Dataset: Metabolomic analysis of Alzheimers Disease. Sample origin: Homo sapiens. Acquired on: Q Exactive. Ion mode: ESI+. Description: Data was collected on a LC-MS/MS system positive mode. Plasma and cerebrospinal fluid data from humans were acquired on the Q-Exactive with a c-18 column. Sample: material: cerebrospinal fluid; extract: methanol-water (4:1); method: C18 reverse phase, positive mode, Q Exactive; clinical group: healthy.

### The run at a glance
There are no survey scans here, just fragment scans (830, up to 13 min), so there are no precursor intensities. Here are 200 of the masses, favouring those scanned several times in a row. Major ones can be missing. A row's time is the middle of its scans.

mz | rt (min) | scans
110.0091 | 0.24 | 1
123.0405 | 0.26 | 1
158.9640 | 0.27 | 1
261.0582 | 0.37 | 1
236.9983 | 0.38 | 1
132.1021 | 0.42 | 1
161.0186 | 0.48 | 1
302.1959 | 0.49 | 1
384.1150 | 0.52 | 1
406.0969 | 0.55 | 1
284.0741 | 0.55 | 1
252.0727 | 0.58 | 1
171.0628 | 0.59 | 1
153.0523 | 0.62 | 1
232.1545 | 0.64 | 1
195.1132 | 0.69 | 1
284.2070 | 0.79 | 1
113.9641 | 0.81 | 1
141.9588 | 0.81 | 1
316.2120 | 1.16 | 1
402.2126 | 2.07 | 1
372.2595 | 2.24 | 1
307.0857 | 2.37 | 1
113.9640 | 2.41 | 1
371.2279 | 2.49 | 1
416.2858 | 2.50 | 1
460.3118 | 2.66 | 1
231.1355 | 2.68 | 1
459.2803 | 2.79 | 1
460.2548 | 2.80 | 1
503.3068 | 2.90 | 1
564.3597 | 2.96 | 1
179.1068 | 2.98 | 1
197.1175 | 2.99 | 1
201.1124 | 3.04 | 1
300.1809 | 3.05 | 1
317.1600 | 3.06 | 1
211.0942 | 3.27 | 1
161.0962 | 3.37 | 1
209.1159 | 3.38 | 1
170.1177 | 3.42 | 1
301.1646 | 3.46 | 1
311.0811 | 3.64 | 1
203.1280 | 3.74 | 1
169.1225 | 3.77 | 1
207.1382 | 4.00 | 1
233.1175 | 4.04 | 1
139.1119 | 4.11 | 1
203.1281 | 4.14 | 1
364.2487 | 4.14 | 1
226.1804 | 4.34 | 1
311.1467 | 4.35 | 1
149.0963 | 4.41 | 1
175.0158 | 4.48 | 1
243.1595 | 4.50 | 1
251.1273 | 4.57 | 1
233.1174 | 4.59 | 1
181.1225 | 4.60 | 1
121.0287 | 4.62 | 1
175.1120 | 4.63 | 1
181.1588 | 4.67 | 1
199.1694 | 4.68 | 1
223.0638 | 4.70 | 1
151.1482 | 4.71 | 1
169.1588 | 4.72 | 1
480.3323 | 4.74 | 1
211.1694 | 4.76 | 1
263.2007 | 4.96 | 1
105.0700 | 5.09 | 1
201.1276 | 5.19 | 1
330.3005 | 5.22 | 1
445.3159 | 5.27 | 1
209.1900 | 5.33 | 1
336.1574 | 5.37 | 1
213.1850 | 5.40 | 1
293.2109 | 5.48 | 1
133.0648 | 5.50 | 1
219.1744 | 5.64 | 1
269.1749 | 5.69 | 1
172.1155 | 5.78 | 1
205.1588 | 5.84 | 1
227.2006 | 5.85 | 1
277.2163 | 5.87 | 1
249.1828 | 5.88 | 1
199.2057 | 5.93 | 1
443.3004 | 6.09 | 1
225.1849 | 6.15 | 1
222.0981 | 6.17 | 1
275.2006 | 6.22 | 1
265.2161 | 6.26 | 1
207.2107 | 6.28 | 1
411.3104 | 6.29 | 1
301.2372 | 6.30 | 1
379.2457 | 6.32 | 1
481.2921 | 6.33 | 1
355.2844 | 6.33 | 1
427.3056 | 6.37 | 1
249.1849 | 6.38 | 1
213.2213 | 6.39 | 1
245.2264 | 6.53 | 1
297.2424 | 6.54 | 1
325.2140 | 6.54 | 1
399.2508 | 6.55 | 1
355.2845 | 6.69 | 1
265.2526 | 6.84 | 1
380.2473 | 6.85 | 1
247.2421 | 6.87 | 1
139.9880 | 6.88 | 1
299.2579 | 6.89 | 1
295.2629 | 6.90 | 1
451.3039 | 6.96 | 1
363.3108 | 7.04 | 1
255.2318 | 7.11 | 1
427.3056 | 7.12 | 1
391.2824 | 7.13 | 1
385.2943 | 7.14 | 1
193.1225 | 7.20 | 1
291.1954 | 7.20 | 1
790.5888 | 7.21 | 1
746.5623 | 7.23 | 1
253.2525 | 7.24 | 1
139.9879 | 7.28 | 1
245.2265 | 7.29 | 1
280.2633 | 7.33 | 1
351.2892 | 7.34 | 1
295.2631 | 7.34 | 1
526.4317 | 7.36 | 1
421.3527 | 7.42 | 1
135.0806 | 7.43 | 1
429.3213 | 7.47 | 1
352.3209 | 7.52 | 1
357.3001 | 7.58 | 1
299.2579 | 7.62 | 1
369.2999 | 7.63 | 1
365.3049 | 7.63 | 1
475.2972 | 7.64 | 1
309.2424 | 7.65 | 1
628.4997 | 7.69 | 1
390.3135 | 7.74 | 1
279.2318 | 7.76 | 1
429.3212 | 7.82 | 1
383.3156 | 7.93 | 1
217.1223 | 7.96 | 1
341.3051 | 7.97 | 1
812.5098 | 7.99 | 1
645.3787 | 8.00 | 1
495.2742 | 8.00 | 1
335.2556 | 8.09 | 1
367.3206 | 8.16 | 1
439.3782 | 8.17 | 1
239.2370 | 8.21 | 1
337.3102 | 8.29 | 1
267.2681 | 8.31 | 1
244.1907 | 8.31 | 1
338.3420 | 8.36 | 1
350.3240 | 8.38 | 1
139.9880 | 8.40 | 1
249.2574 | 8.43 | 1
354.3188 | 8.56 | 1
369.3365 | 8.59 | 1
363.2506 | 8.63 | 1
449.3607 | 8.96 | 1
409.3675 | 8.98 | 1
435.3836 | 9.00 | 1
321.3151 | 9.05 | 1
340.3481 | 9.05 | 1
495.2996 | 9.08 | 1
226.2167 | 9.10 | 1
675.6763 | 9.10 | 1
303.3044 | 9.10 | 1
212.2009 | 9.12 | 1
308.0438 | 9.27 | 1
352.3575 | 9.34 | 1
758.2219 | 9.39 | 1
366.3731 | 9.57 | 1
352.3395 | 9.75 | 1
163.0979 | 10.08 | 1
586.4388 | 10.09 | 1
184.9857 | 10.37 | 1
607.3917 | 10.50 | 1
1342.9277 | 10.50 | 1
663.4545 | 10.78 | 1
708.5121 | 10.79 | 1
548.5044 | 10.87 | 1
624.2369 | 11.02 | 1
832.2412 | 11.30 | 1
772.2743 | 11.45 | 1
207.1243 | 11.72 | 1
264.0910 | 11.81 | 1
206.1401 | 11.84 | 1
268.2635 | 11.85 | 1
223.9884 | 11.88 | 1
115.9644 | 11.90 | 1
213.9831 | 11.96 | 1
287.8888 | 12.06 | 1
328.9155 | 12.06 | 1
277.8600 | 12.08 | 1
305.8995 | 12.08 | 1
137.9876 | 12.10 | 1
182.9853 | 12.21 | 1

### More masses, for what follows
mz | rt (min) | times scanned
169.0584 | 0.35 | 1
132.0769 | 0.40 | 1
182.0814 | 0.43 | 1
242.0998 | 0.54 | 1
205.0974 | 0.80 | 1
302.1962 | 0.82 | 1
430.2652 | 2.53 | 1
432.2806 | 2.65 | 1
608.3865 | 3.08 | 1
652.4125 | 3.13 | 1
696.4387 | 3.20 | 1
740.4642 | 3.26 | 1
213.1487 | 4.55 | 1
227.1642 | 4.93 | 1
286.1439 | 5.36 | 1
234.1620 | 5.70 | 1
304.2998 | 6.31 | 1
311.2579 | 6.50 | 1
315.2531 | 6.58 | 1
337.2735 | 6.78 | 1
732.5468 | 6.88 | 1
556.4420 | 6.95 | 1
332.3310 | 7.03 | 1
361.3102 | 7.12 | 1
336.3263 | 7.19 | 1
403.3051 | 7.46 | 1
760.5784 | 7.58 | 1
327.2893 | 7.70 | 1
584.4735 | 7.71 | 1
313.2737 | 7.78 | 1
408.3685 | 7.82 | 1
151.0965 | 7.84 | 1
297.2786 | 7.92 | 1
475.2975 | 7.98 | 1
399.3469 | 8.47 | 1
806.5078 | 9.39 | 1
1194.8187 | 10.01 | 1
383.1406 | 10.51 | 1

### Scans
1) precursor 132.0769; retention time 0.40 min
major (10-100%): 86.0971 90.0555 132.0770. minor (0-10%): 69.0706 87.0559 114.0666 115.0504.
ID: Likely Creatine, CN(CC(=O)O)C(=N)N (C4H9N3O2, [M+H]+). Confidence 0.88.
Peak formulas, by exact mass:
  90.0555 C3H8NO2+ (loss of CH2N2)
  132.0770 precursor
Ranked candidates for C4H9N3O2 [M+H]+:
  Creatine, CN(CC(=O)O)C(=N)N: 0.88
  not listed: 0.12

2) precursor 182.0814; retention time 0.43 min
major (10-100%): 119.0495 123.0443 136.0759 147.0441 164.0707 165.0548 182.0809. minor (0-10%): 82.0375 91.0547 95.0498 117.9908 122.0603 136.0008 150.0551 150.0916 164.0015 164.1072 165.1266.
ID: [M+H]+, C9H11NO3, NC(Cc1ccc(O)cc1)C(=O)O, Tyrosine [level 2]. Class: Carboxylic acids and derivatives.
Peak formulas, by exact mass:
  91.0547 C7H7+ (loss of C2H5NO3)
  95.0498 C6H7O+ (loss of C3H5NO2)
  119.0495 C8H7O+ (loss of CH5NO2)
  123.0443 C7H7O2+ (loss of C2H5NO)
  136.0759 C8H10NO+ (loss of CH2O2)
  147.0441 C9H7O2+ (loss of H2O + NH3)
  165.0548 C9H9O3+ (loss of NH3)
  182.0809 precursor

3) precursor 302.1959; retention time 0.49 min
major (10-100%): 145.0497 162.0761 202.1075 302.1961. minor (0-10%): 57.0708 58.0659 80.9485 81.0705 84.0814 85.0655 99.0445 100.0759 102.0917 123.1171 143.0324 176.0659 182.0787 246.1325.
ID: Likely CC1(C)CC(O)CC(C)(C)N1CCOC(=O)CCC(=O)O (C15H27NO5, [M+H]+). Confidence 0.73.
Peak formulas, by exact mass:
  84.0814 C5H10N+ tetrahydropyridinium (piperidine type)
  85.0655 C5H9O+
  100.0759 C5H10NO+
  145.0497 C6H9O4+ from *CCOC(=O)CCC(=O)O
  162.0761 C6H12NO4+
  202.1075 C9H16NO4+
  302.1961 precursor
Ranked candidates for C15H27NO5 [M+H]+:
  CC1(C)CC(O)CC(C)(C)N1CCOC(=O)CCC(=O)O: 0.73
  not listed: 0.27

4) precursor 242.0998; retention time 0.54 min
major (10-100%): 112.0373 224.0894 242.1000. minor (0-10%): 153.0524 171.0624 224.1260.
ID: Likely pantothenic acid, CC(C)(CO)C(O)C(=O)NCCC(=O)O (C9H17NO5, [M+Na]+). Confidence 0.85.
Peak formulas, by exact mass:
  112.0373 C3H7NNaO2+
  153.0524 C6H10NaO3+ (loss of C3H7NO2)
  224.0894 C9H15NNaO4+ (loss of H2O)
  242.1000 precursor
Ranked candidates for C9H17NO5 [M+Na]+:
  pantothenic acid, CC(C)(CO)C(O)C(=O)NCCC(=O)O: 0.85
  not listed: 0.15

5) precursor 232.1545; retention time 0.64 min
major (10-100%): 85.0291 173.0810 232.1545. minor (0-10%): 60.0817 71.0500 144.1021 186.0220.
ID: C11H22NO4, seen as [M]+: CAR 4:0. Branching and the place of the chain on the backbone are not determined. Class: acylcarnitine.
Peak formulas, by exact mass:
  60.0817 C3H10N+
  71.0500 C4H7O+
  85.0291 C4H5O2+
  144.1021 C7H14NO2+ (loss of C4H8O2)
  173.0810 C8H13O4+ (loss of C3H9N)
  232.1545 precursor

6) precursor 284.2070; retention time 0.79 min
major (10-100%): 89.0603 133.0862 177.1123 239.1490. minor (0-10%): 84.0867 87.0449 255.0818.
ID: Tentatively 3,6,9,12,15-Pentaoxaheptadecan-1-ol, CCOCCOCCOCCOCCOCCO (C12H26O6, [M+NH4]+). Confidence 0.54. Class: Organooxygen compounds.
Peak formulas, by exact mass:
  87.0449 C4H7O2+
  89.0603 C4H9O2+
  133.0862 C6H13O3+
  239.1490 C10H23O6+ (loss of C2H7N)
Ranked candidates for C12H26O6 [M+NH4]+:
  3,6,9,12,15-Pentaoxaheptadecan-1-ol, CCOCCOCCOCCOCCOCCO: 0.54
  not listed: 0.46

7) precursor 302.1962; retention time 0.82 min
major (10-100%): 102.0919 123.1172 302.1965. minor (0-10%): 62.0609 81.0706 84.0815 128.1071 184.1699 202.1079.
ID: Tentatively CC1(C)CC(OC(=O)CCC(=O)O)CC(C)(C)N1CCO (C15H27NO5, [M+H]+). Confidence 0.65.
Peak formulas, by exact mass:
  62.0609 C2H8NO+
  81.0706 C6H9+
  102.0919 C5H12NO+
  302.1965 precursor
Ranked candidates for C15H27NO5 [M+H]+:
  CC1(C)CC(OC(=O)CCC(=O)O)CC(C)(C)N1CCO: 0.65
  CC1(C)CC(O)CC(C)(C)N1CCOC(=O)CCC(=O)O: 0.05
  CCON1C(C)(C)CC(OC(=O)CCC(=O)O)CC1(C)C: 0.04
  CC(O)N1C(C)(C)CC(OC(=O)CCC(=O)O)CC1(C)C: 0.03
  not listed: 0.23

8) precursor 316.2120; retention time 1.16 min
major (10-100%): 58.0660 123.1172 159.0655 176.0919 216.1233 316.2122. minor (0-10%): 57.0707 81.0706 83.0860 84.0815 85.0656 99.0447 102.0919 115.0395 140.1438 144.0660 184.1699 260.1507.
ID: Tentatively COC(=O)CCC(=O)OCCN1C(C)(C)CC(O)CC1(C)C (C16H29NO5, [M+H]+). Confidence 0.64.
Peak formulas, by exact mass:
  58.0660 C3H8N+
  81.0706 C6H9+
  84.0815 C5H10N+
  85.0656 C5H9O+
  102.0919 C5H12NO+
  115.0395 C5H7O3+
  159.0655 C7H11O4+
  176.0919 C7H14NO4+
  216.1233 C10H18NO4+
  316.2122 precursor
Ranked candidates for C16H29NO5 [M+H]+:
  COC(=O)CCC(=O)OCCN1C(C)(C)CC(O)CC1(C)C: 0.64
  C=C(CC(=O)OC)OOCCN1C(C)(C)CC(O)CC1(C)C: 0.06
  COC(=O)CCC(=O)OCCN1C(C)(C)CCC(O)C1(C)C: 0.03
  not listed: 0.27

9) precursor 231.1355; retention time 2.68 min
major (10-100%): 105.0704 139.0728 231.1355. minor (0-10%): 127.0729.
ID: Tentatively 2-N-[(2-methylphenyl)methyl]-1,3,5-triazine-2,4,6-triamine, Cc1ccccc1CNc1nc(N)nc(N)n1 (C11H14N6, [M+H]+). Confidence 0.51. Class: Benzene and substituted derivatives.
Ranked candidates for C11H14N6 [M+H]+:
  2-N-[(2-methylphenyl)methyl]-1,3,5-triazine-2,4,6-triamine, Cc1ccccc1CNc1nc(N)nc(N)n1: 0.51
  2-N-[(4-methylphenyl)methyl]-1,3,5-triazine-2,4,6-triamine, Cc1ccc(CNc2nc(N)nc(N)n2)cc1: 0.04
  not listed: 0.45

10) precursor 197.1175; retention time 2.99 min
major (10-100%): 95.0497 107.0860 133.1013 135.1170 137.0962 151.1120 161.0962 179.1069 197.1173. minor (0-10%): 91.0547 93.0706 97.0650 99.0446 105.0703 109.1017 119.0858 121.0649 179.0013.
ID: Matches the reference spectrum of Loliolide. Formula C11H16O3, ion [M+H]+, structure CC1(C)CC(O)CC2(C)OC(=O)C=C12. No standard was run, so an isomer is possible. (Benzofurans).
Peak formulas, by exact mass:
  91.0547 C7H7+
  93.0706 C7H9+
  95.0497 C6H7O+
  99.0446 C5H7O2+ (loss of C6H10O)
  105.0703 C8H9+ (loss of C3H8O3)
  107.0860 C8H11+ (loss of C3H6O3)
  109.1017 C8H13+ (loss of C3H4O3)
  119.0858 C9H11+ (loss of C2H6O3)
  121.0649 C8H9O+ (loss of C3H8O2)
  133.1013 C10H13+ (loss of CH2O2 + H2O)
  135.1170 C10H15+ (loss of CH2O3)
  137.0962 C9H13O+ (loss of C2H4O2)
  151.1120 C10H15O+ (loss of CH2O2)
  161.0962 C11H13O+ (loss of 2 H2O)
  179.1069 C11H15O2+ (loss of H2O)
  197.1173 precursor

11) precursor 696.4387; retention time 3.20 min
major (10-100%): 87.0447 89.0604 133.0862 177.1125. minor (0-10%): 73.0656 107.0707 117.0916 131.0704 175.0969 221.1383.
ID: Likely HO-PEG15-OH, OCCOCCOCCOCCOCCOCCOCCOCCOCCOCCOCCOCCOCCOCCOCCO (C30H62O16, [M+NH4]+). Confidence 0.89. Class: Organooxygen compounds.
Peak formulas, by exact mass:
  87.0447 C4H7O2+
  89.0604 C4H9O2+ from *CCOCCO
  131.0704 C6H11O3+
  133.0862 C6H13O3+ from *CCOCCOCCO
  177.1125 C8H17O4+ from *CCOCCOCCOCCO
Ranked candidates for C30H62O16 [M+NH4]+:
  HO-PEG15-OH, OCCOCCOCCOCCOCCOCCOCCOCCOCCOCCOCCOCCOCCOCCOCCO: 0.89
  not listed: 0.11

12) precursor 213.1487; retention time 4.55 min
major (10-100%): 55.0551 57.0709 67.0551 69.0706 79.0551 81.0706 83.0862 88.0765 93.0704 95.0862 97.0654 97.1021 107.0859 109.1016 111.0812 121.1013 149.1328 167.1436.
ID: Dodecanedioic acid, C12H22O4, [M+H-H2O]+, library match (level 2). SMILES C(CCCCCCCCC(=O)O)CC(=O)O The spectrum does not place double bonds or branches.
Peak formulas, by exact mass:
  55.0551 C4H7+
  57.0709 C4H9+
  67.0551 C5H7+
  69.0706 C5H9+
  79.0551 C6H7+
  81.0706 C6H9+
  83.0862 C6H11+
  93.0704 C7H9+
  95.0862 C7H11+
  97.0654 C6H9O+
  97.1021 C7H13+
  107.0859 C8H11+
  109.1016 C8H13+
  111.0812 C7H11O+
  149.1328 C11H17+ (loss of CH2O2 + H2O)
  167.1436 C11H19O+ (loss of CH2O2)

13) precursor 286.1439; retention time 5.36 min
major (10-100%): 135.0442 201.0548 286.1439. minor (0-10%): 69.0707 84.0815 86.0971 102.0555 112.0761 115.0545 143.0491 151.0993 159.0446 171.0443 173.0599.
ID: [M+H]+, C17H19NO3, O=C(C=CC=Cc1ccc2c(c1)OCO2)N1CCCCC1, Piperine [level 2].
Peak formulas, by exact mass:
  69.0707 C5H9+
  84.0815 C5H10N+ tetrahydropyridinium (piperidine type)
  86.0971 C5H12N+ from *N1CCCCC1
  112.0761 C6H10NO+ from *C(=O)N1CCCCC1
  115.0545 C9H7+
  135.0442 C8H7O2+
  143.0491 C10H7O+
  159.0446 C10H7O2+
  171.0443 C11H7O2+
  173.0599 C11H9O2+ from *C=CC=Cc1ccc2c(c1)OCO2
  201.0548 C12H9O3+ from *C(=O)C=CC=Cc1ccc2c(c1)OCO2
  286.1439 precursor

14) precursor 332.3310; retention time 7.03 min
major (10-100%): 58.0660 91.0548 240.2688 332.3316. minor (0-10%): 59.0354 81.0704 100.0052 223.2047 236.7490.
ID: Benzyl-dimethyl-tetradecylammonium, CCCCCCCCCCCCCC[N+](C)(C)Cc1ccccc1 or a close isomer (C23H42N, [M]+). Confidence 0.96.
Peak formulas, by exact mass:
  58.0660 C3H8N+
  91.0548 C7H7+
  240.2688 C16H34N+ (loss of C7H8)
  332.3316 precursor

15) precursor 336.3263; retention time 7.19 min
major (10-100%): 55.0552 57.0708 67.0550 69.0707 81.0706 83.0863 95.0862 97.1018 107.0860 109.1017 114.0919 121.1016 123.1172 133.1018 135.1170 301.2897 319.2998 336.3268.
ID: Tentatively the lipid FA 22:2 amide (C22H41NO, [M+H]+). Confidence 0.92.
Peak formulas, by exact mass:
  55.0552 C4H7+
  57.0708 C4H9+
  67.0550 C5H7+
  69.0707 C5H9+
  81.0706 C6H9+
  83.0863 C6H11+
  95.0862 C7H11+
  97.1018 C7H13+
  107.0860 C8H11+
  109.1017 C8H13+
  114.0919 C6H12NO+
  133.1018 C10H13+
  135.1170 C10H15+
  301.2897 C22H37+ (loss of H2O + NH3)
  319.2998 C22H39O+ (loss of NH3)
  336.3268 precursor

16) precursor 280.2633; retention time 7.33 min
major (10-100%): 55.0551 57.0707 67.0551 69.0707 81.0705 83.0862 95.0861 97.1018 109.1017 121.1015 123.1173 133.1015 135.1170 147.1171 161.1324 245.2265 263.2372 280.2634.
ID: Likely the lipid FA 18:2 amide (C18H33NO, [M+H]+). Confidence 0.78.
Peak formulas, by exact mass:
  55.0551 C4H7+
  57.0707 C4H9+
  67.0551 C5H7+
  69.0707 C5H9+
  81.0705 C6H9+
  83.0862 C6H11+
  95.0861 C7H11+
  97.1018 C7H13+
  109.1017 C8H13+
  133.1015 C10H13+
  135.1170 C10H15+
  147.1171 C11H15+
  245.2265 C18H29+ (loss of H2O + NH3)
  263.2372 C18H31O+ (loss of NH3)
  280.2634 precursor

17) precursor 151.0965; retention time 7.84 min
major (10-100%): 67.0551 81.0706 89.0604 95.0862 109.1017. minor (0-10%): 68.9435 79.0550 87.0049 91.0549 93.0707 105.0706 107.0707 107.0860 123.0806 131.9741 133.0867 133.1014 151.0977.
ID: Likely Triethylene glycol, OCCOCCOCCO (C6H14O4, [M+H]+). Confidence 0.78. Class: Organooxygen compounds.
Peak formulas, by exact mass:
  67.0551 C5H7+
  89.0604 C4H9O2+ from *CCOCCO
  151.0977 precursor
Ranked candidates for C6H14O4 [M+H]+:
  Triethylene glycol, OCCOCCOCCO: 0.78
  not listed: 0.22

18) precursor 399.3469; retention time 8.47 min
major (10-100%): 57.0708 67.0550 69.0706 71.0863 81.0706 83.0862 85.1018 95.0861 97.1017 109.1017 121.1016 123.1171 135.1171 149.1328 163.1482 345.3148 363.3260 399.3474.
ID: [M+H]+ of C24H46O4; a weak lead is Tetracosanedioic acid, O=C(O)CCCCCCCCCCCCCCCCCCCCCCC(=O)O or something close to it. Confidence 0.50.
Peak formulas, by exact mass:
  57.0708 C4H9+
  67.0550 C5H7+
  69.0706 C5H9+
  71.0863 C5H11+
  81.0706 C6H9+
  83.0862 C6H11+
  85.1018 C6H13+
  95.0861 C7H11+
  97.1017 C7H13+
  109.1017 C8H13+
  135.1171 C10H15+
  149.1328 C11H17+
  163.1482 C12H19+
  399.3474 precursor

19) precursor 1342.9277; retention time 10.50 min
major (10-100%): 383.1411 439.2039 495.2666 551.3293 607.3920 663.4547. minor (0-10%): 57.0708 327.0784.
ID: Likely Tris(2,4-di-tert-butylphenyl)phosphate, CC(C)(C)c1ccc(OP(=O)(Oc2ccc(C(C)(C)C)cc2C(C)(C)C)Oc2ccc(C(C)(C)C)cc2C(C)(C)C)c(C(C)(C)C)c1 (C42H63O4P, [2M+NH4]+). This ion alone may not settle the call. Confidence 0.80.
Peak formulas, by exact mass:
  57.0708 C4H9+ from *C(C)(C)C
  327.0784 C18H16O4P+

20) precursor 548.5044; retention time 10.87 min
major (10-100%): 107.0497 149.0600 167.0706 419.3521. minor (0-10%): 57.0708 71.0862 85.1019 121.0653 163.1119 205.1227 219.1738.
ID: [M+NH4]+ of C35H62O3; probably Irganox 1076, CCCCCCCCCCCCCCCCCCOC(=O)CCc1cc(C(C)(C)C)c(O)c(C(C)(C)C)c1 or a near isomer. Confidence 0.83. Class: Fatty Acyls.
Peak formulas, by exact mass:
  57.0708 C4H9+
  71.0862 C5H11+
  107.0497 C7H7O+
  149.0600 C9H9O2+
  163.1119 C11H15O+
  167.0706 C9H11O3+

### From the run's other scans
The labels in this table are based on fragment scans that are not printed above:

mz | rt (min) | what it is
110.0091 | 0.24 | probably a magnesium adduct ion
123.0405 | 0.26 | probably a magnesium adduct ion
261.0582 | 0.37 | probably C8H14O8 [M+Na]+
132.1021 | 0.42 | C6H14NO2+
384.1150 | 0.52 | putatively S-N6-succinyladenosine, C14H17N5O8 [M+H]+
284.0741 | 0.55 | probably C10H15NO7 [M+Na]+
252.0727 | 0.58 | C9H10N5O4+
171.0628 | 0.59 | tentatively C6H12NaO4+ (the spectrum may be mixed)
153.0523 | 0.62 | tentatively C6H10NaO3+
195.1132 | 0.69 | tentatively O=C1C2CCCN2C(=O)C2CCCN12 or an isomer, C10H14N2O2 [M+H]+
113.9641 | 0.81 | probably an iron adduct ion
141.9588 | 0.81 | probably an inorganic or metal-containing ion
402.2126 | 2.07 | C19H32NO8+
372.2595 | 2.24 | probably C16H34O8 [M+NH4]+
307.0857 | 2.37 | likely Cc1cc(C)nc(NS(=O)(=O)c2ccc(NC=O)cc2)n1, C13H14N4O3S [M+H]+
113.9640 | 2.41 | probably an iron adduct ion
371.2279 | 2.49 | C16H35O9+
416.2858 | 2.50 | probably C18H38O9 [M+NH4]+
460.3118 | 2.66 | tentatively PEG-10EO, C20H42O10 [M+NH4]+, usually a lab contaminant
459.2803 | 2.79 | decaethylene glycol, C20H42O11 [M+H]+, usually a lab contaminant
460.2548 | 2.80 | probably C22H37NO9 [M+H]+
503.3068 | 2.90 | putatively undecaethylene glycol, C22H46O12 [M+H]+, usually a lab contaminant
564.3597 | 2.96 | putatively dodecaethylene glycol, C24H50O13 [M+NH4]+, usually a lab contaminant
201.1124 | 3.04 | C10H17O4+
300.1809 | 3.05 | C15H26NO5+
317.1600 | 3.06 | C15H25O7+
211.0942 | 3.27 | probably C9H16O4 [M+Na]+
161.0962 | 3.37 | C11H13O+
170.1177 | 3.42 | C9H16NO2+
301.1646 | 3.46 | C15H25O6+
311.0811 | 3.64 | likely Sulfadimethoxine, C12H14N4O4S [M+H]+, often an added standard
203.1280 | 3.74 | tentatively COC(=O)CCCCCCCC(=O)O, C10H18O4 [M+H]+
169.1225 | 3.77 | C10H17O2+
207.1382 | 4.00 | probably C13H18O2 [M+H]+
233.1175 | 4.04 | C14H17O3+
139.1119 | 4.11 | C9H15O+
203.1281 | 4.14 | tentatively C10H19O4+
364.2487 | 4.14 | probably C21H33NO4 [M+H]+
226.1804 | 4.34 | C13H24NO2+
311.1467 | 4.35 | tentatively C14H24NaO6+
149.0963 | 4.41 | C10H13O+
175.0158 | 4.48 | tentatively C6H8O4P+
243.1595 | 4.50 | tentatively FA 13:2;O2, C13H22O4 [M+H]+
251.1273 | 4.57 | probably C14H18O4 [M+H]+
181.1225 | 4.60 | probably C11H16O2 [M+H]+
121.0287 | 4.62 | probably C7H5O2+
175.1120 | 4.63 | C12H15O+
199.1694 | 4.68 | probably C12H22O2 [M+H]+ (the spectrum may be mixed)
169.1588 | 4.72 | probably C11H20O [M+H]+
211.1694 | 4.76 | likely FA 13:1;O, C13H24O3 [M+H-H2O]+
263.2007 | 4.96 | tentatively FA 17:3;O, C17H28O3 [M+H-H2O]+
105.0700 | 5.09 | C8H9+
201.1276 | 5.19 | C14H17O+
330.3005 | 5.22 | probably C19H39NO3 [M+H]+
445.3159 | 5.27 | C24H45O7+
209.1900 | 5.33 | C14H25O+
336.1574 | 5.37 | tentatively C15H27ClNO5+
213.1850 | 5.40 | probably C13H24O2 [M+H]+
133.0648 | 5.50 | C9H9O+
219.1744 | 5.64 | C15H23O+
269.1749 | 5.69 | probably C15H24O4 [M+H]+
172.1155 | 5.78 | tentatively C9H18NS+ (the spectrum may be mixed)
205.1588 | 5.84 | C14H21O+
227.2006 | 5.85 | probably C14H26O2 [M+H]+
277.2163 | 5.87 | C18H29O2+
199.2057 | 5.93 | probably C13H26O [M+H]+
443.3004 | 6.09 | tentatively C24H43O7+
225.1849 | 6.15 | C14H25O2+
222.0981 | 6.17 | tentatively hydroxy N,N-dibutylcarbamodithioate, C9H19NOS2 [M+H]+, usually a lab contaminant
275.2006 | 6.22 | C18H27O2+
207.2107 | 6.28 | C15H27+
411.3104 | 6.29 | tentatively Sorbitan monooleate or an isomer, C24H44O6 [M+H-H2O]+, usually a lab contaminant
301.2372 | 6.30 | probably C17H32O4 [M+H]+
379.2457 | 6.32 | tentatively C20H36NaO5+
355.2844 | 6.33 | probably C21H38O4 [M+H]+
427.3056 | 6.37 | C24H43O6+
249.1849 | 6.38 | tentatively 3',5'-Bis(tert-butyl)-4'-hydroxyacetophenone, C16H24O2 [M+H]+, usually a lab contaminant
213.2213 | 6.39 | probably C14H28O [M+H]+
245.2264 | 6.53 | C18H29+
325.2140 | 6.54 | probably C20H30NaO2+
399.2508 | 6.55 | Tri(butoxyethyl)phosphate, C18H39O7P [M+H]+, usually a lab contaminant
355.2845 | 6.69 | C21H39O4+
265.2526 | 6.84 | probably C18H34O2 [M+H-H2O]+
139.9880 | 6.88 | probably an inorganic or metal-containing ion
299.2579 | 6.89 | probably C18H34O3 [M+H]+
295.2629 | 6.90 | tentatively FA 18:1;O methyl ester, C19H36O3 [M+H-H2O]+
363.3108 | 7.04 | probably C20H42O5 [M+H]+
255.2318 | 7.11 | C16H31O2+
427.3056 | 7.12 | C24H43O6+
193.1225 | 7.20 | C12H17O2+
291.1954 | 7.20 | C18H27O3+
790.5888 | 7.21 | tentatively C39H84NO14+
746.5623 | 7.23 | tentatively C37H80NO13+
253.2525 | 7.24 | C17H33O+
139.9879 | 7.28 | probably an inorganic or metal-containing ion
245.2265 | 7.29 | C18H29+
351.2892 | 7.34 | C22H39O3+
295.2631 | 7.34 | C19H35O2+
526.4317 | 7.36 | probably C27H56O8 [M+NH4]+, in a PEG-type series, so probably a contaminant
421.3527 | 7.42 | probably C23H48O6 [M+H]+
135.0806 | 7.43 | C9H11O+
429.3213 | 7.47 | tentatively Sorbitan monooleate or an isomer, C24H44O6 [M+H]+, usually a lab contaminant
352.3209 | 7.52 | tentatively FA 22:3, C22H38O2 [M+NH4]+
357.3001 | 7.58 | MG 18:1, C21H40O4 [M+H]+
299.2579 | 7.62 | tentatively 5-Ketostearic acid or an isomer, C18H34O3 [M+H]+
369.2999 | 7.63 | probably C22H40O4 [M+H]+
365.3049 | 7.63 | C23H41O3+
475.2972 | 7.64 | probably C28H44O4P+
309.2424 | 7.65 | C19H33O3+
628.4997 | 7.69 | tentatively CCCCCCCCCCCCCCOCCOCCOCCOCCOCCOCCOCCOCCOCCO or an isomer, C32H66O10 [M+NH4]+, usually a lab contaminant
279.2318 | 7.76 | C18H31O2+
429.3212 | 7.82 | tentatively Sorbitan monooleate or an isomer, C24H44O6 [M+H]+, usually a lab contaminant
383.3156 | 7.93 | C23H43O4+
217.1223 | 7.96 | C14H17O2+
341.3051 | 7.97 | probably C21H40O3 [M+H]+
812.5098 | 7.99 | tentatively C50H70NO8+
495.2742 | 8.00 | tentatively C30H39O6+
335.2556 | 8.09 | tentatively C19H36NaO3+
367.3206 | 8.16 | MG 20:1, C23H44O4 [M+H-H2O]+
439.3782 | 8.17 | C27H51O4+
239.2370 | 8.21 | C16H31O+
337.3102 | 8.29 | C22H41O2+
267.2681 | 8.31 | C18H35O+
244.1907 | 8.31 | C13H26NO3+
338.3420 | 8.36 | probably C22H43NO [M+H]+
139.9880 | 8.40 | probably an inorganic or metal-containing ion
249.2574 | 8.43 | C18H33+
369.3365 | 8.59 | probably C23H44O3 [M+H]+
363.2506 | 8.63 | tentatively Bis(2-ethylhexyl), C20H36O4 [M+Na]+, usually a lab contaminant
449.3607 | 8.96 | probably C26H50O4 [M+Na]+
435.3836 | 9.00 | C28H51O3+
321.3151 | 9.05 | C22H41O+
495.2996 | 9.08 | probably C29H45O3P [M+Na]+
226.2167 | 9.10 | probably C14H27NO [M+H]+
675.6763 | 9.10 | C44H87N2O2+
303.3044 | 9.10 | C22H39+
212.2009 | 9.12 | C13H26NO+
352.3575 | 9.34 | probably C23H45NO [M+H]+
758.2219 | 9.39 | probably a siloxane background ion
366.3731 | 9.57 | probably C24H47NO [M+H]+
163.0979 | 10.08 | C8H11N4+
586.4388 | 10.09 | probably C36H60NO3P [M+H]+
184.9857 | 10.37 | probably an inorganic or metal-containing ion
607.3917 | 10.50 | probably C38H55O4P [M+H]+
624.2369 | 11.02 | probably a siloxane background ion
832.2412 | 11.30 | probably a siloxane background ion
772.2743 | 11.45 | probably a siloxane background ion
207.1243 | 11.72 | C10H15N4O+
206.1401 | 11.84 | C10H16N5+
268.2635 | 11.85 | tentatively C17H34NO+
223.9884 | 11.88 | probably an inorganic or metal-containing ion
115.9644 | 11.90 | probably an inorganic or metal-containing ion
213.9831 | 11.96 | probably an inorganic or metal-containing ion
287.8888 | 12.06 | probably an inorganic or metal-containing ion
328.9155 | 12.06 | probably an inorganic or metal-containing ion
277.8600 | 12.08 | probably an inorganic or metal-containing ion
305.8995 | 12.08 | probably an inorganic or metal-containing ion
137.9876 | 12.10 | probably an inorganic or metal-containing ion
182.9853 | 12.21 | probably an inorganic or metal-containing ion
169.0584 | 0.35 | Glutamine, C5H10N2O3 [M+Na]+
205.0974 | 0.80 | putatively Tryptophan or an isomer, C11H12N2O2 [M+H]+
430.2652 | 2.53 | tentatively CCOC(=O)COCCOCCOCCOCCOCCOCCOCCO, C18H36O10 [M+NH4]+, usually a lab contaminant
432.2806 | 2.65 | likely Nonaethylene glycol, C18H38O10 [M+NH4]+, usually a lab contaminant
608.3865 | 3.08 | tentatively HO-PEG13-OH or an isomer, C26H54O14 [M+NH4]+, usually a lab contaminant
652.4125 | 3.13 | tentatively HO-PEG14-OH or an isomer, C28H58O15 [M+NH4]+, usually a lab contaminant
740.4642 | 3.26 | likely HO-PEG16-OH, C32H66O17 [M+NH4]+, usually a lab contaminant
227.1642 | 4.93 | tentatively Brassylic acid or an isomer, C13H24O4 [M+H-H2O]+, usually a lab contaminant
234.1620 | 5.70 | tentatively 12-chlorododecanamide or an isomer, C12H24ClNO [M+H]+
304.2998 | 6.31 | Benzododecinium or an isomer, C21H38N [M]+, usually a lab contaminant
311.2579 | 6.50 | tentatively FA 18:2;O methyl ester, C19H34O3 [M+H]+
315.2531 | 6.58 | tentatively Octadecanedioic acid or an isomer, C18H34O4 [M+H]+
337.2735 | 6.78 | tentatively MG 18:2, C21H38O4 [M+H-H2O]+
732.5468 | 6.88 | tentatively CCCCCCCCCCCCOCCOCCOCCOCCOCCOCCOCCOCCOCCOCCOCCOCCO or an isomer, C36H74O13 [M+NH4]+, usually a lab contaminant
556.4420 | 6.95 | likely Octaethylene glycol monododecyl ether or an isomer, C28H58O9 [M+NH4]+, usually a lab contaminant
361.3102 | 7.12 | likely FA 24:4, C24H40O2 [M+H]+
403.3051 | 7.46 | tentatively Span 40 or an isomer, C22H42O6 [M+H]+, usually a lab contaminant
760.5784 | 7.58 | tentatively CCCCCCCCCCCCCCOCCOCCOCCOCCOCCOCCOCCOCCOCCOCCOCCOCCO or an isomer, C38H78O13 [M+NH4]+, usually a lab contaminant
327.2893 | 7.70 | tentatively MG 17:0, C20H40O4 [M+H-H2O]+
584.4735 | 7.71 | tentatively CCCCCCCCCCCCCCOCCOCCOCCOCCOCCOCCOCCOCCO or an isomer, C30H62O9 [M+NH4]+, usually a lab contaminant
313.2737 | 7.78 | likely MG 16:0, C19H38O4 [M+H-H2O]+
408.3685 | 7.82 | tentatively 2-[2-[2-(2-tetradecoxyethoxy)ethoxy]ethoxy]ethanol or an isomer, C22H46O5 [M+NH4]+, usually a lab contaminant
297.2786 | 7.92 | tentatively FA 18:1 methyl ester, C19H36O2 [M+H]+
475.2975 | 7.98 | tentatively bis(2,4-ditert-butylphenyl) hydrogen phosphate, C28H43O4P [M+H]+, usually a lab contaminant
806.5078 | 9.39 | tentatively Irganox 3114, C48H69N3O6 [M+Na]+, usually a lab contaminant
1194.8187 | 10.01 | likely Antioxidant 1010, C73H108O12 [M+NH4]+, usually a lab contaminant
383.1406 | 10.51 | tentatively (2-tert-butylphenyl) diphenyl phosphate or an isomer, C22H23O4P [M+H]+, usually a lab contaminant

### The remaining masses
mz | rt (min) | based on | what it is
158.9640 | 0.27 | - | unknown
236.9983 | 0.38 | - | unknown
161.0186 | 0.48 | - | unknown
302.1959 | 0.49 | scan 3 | likely CC1(C)CC(O)CC(C)(C)N1CCOC(=O)CCC(=O)O, C15H27NO5 [M+H]+, usually a lab contaminant
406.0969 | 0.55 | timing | probably [M+Na]+ of the molecule that gives 384.1150 (putatively S-N6-succinyladenosine)
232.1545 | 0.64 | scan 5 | putatively CAR 4:0, C11H22NO4 [M]+
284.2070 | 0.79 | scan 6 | tentatively 3,6,9,12,15-Pentaoxaheptadecan-1-ol, C12H26O6 [M+NH4]+, usually a lab contaminant
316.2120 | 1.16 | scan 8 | tentatively COC(=O)CCC(=O)OCCN1C(C)(C)CC(O)CC1(C)C, C16H29NO5 [M+H]+, usually a lab contaminant
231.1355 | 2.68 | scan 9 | tentatively 2-N-[(2-methylphenyl)methyl]-1,3,5-triazine-2,4,6-triamine, C11H14N6 [M+H]+
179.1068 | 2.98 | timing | probably [M+H-H2O]+ of the molecule that gives 197.1175 (putatively Loliolide)
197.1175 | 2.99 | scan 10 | putatively Loliolide, C11H16O3 [M+H]+
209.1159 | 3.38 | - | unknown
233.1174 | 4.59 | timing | probably [M+H-H2O]+ of the molecule that gives 251.1273 (C14H18O4)
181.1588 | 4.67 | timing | probably [M+H-H2O]+ of the molecule that gives 199.1694 (C12H22O2)
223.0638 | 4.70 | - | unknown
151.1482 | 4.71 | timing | probably [M+H-H2O]+ of the molecule that gives 169.1588 (C11H20O)
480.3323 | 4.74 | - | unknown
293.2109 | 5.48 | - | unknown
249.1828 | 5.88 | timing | probably [M+Na]+ of the molecule that gives 227.2006 (C14H26O2)
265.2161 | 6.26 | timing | probably [M+H-2H2O]+ of the molecule that gives 301.2372 (C17H32O4)
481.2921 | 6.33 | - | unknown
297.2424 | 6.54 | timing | probably [M+H-H2O]+ of the molecule that gives 315.2531 (tentatively Octadecanedioic acid or an isomer)
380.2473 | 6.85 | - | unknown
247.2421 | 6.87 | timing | probably [M+H-2H2O]+ of the molecule that gives 265.2526 (C18H34O2)
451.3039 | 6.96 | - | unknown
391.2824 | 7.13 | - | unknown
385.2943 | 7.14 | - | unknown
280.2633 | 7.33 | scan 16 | likely FA 18:2 amide, C18H33NO [M+H]+
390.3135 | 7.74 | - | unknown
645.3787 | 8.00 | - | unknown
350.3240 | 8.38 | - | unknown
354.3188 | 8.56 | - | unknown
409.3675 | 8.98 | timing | probably [M+H-H2O]+ of the molecule that gives 449.3607 (C26H50O4)
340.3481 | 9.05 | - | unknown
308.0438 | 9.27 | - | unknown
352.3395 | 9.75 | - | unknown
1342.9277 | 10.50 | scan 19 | likely Tris(2,4-di-tert-butylphenyl)phosphate, C42H63O4P [2M+NH4]+, usually a lab contaminant
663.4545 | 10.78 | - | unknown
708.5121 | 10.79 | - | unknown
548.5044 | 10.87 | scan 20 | likely Irganox 1076 or an isomer, C35H62O3 [M+NH4]+, usually a lab contaminant
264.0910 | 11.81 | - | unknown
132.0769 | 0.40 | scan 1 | likely Creatine, C4H9N3O2 [M+H]+
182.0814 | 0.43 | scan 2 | putatively Tyrosine, C9H11NO3 [M+H]+
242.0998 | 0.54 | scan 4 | likely pantothenic acid, C9H17NO5 [M+Na]+
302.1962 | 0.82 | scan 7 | tentatively CC1(C)CC(OC(=O)CCC(=O)O)CC(C)(C)N1CCO, C15H27NO5 [M+H]+, usually a lab contaminant
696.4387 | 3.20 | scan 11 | likely HO-PEG15-OH, C30H62O16 [M+NH4]+, usually a lab contaminant
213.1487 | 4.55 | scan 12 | putatively Dodecanedioic acid or an isomer, C12H22O4 [M+H-H2O]+
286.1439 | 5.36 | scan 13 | putatively Piperine, C17H19NO3 [M+H]+
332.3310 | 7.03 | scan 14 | Benzyl-dimethyl-tetradecylammonium or an isomer, C23H42N [M]+, usually a lab contaminant
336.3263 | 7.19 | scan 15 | tentatively FA 22:2 amide, C22H41NO [M+H]+, usually a lab contaminant
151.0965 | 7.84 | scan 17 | likely Triethylene glycol, C6H14O4 [M+H]+, usually a lab contaminant
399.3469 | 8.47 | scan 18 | tentatively Tetracosanedioic acid or an isomer, C24H46O4 [M+H]+

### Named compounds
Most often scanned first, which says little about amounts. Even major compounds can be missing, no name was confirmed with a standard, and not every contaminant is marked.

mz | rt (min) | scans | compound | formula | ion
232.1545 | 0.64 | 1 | putatively CAR 4:0 | C11H22NO4 | [M]+
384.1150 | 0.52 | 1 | putatively S-N6-succinyladenosine | C14H17N5O8 | [M+H]+
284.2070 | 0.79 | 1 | tentatively 3,6,9,12,15-Pentaoxaheptadecan-1-ol, usually a lab contaminant | C12H26O6 | [M+NH4]+
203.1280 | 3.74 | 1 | tentatively COC(=O)CCCCCCCC(=O)O | C10H18O4 | [M+H]+
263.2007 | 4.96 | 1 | tentatively FA 17:3;O | C17H28O3 | [M+H-H2O]+
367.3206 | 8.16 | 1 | MG 20:1 | C23H44O4 | [M+H-H2O]+
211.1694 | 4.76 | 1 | likely FA 13:1;O | C13H24O3 | [M+H-H2O]+
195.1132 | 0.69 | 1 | tentatively O=C1C2CCCN2C(=O)C2CCCN12 or an isomer | C10H14N2O2 | [M+H]+
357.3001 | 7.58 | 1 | MG 18:1 | C21H40O4 | [M+H]+
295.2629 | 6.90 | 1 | tentatively FA 18:1;O methyl ester | C19H36O3 | [M+H-H2O]+
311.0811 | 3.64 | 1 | likely Sulfadimethoxine, often an added standard | C12H14N4O4S | [M+H]+
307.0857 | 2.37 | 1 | likely Cc1cc(C)nc(NS(=O)(=O)c2ccc(NC=O)cc2)n1 | C13H14N4O3S | [M+H]+
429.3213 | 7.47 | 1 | tentatively Sorbitan monooleate or an isomer, usually a lab contaminant | C24H44O6 | [M+H]+
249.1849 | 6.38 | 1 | tentatively 3',5'-Bis(tert-butyl)-4'-hydroxyacetophenone, usually a lab contaminant | C16H24O2 | [M+H]+
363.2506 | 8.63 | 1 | tentatively Bis(2-ethylhexyl), usually a lab contaminant | C20H36O4 | [M+Na]+
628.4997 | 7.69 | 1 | tentatively CCCCCCCCCCCCCCOCCOCCOCCOCCOCCOCCOCCOCCOCCO or an isomer, usually a lab contaminant | C32H66O10 | [M+NH4]+
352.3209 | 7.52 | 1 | tentatively FA 22:3 | C22H38O2 | [M+NH4]+
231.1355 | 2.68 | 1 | tentatively 2-N-[(2-methylphenyl)methyl]-1,3,5-triazine-2,4,6-triamine | C11H14N6 | [M+H]+
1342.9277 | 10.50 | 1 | likely Tris(2,4-di-tert-butylphenyl)phosphate, usually a lab contaminant | C42H63O4P | [2M+NH4]+
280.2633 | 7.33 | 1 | likely FA 18:2 amide | C18H33NO | [M+H]+
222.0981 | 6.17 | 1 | tentatively hydroxy N,N-dibutylcarbamodithioate, usually a lab contaminant | C9H19NOS2 | [M+H]+
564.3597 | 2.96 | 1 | putatively dodecaethylene glycol, usually a lab contaminant | C24H50O13 | [M+NH4]+
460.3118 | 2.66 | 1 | tentatively PEG-10EO, usually a lab contaminant | C20H42O10 | [M+NH4]+
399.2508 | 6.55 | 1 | Tri(butoxyethyl)phosphate, usually a lab contaminant | C18H39O7P | [M+H]+
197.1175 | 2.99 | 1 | putatively Loliolide | C11H16O3 | [M+H]+
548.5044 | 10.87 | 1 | likely Irganox 1076 or an isomer, usually a lab contaminant | C35H62O3 | [M+NH4]+
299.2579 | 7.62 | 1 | tentatively 5-Ketostearic acid or an isomer | C18H34O3 | [M+H]+
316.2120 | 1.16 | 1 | tentatively COC(=O)CCC(=O)OCCN1C(C)(C)CC(O)CC1(C)C, usually a lab contaminant | C16H29NO5 | [M+H]+
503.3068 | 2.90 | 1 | putatively undecaethylene glycol, usually a lab contaminant | C22H46O12 | [M+H]+
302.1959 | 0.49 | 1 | likely CC1(C)CC(O)CC(C)(C)N1CCOC(=O)CCC(=O)O, usually a lab contaminant | C15H27NO5 | [M+H]+
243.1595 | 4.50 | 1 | tentatively FA 13:2;O2 | C13H22O4 | [M+H]+
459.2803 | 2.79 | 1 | decaethylene glycol, usually a lab contaminant | C20H42O11 | [M+H]+
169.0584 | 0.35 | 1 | Glutamine | C5H10N2O3 | [M+Na]+
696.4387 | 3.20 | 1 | likely HO-PEG15-OH, usually a lab contaminant | C30H62O16 | [M+NH4]+
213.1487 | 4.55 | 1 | putatively Dodecanedioic acid or an isomer | C12H22O4 | [M+H-H2O]+
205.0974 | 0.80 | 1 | putatively Tryptophan or an isomer | C11H12N2O2 | [M+H]+
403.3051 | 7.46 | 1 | tentatively Span 40 or an isomer, usually a lab contaminant | C22H42O6 | [M+H]+
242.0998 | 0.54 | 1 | likely pantothenic acid | C9H17NO5 | [M+Na]+
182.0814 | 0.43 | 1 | putatively Tyrosine | C9H11NO3 | [M+H]+
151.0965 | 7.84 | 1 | likely Triethylene glycol, usually a lab contaminant | C6H14O4 | [M+H]+
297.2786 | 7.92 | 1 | tentatively FA 18:1 methyl ester | C19H36O2 | [M+H]+
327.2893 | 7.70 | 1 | tentatively MG 17:0 | C20H40O4 | [M+H-H2O]+
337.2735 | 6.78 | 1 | tentatively MG 18:2 | C21H38O4 | [M+H-H2O]+
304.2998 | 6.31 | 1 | Benzododecinium or an isomer, usually a lab contaminant | C21H38N | [M]+
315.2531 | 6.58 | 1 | tentatively Octadecanedioic acid or an isomer | C18H34O4 | [M+H]+
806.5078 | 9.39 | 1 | tentatively Irganox 3114, usually a lab contaminant | C48H69N3O6 | [M+Na]+
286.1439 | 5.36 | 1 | putatively Piperine | C17H19NO3 | [M+H]+
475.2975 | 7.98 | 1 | tentatively bis(2,4-ditert-butylphenyl) hydrogen phosphate, usually a lab contaminant | C28H43O4P | [M+H]+
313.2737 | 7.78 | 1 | likely MG 16:0 | C19H38O4 | [M+H-H2O]+
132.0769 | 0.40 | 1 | likely Creatine | C4H9N3O2 | [M+H]+
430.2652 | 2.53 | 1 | tentatively CCOC(=O)COCCOCCOCCOCCOCCOCCOCCO, usually a lab contaminant | C18H36O10 | [M+NH4]+
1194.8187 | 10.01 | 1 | likely Antioxidant 1010, usually a lab contaminant | C73H108O12 | [M+NH4]+
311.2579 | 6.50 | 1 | tentatively FA 18:2;O methyl ester | C19H34O3 | [M+H]+
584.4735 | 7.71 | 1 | tentatively CCCCCCCCCCCCCCOCCOCCOCCOCCOCCOCCOCCOCCO or an isomer, usually a lab contaminant | C30H62O9 | [M+NH4]+
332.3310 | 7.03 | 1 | Benzyl-dimethyl-tetradecylammonium or an isomer, usually a lab contaminant | C23H42N | [M]+
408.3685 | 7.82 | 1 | tentatively 2-[2-[2-(2-tetradecoxyethoxy)ethoxy]ethoxy]ethanol or an isomer, usually a lab contaminant | C22H46O5 | [M+NH4]+
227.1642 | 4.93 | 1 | tentatively Brassylic acid or an isomer, usually a lab contaminant | C13H24O4 | [M+H-H2O]+
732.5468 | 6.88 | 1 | tentatively CCCCCCCCCCCCOCCOCCOCCOCCOCCOCCOCCOCCOCCOCCOCCOCCO or an isomer, usually a lab contaminant | C36H74O13 | [M+NH4]+
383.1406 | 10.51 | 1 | tentatively (2-tert-butylphenyl) diphenyl phosphate or an isomer, usually a lab contaminant | C22H23O4P | [M+H]+
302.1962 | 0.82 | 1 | tentatively CC1(C)CC(OC(=O)CCC(=O)O)CC(C)(C)N1CCO, usually a lab contaminant | C15H27NO5 | [M+H]+
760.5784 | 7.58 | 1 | tentatively CCCCCCCCCCCCCCOCCOCCOCCOCCOCCOCCOCCOCCOCCOCCOCCOCCO or an isomer, usually a lab contaminant | C38H78O13 | [M+NH4]+
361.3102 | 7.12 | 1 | likely FA 24:4 | C24H40O2 | [M+H]+
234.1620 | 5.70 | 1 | tentatively 12-chlorododecanamide or an isomer | C12H24ClNO | [M+H]+
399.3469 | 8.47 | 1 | tentatively Tetracosanedioic acid or an isomer | C24H46O4 | [M+H]+
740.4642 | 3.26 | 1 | likely HO-PEG16-OH, usually a lab contaminant | C32H66O17 | [M+NH4]+
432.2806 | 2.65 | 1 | likely Nonaethylene glycol, usually a lab contaminant | C18H38O10 | [M+NH4]+
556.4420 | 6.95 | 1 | likely Octaethylene glycol monododecyl ether or an isomer, usually a lab contaminant | C28H58O9 | [M+NH4]+
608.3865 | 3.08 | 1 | tentatively HO-PEG13-OH or an isomer, usually a lab contaminant | C26H54O14 | [M+NH4]+
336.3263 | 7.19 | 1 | tentatively FA 22:2 amide, usually a lab contaminant | C22H41NO | [M+H]+
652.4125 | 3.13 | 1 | tentatively HO-PEG14-OH or an isomer, usually a lab contaminant | C28H58O15 | [M+NH4]+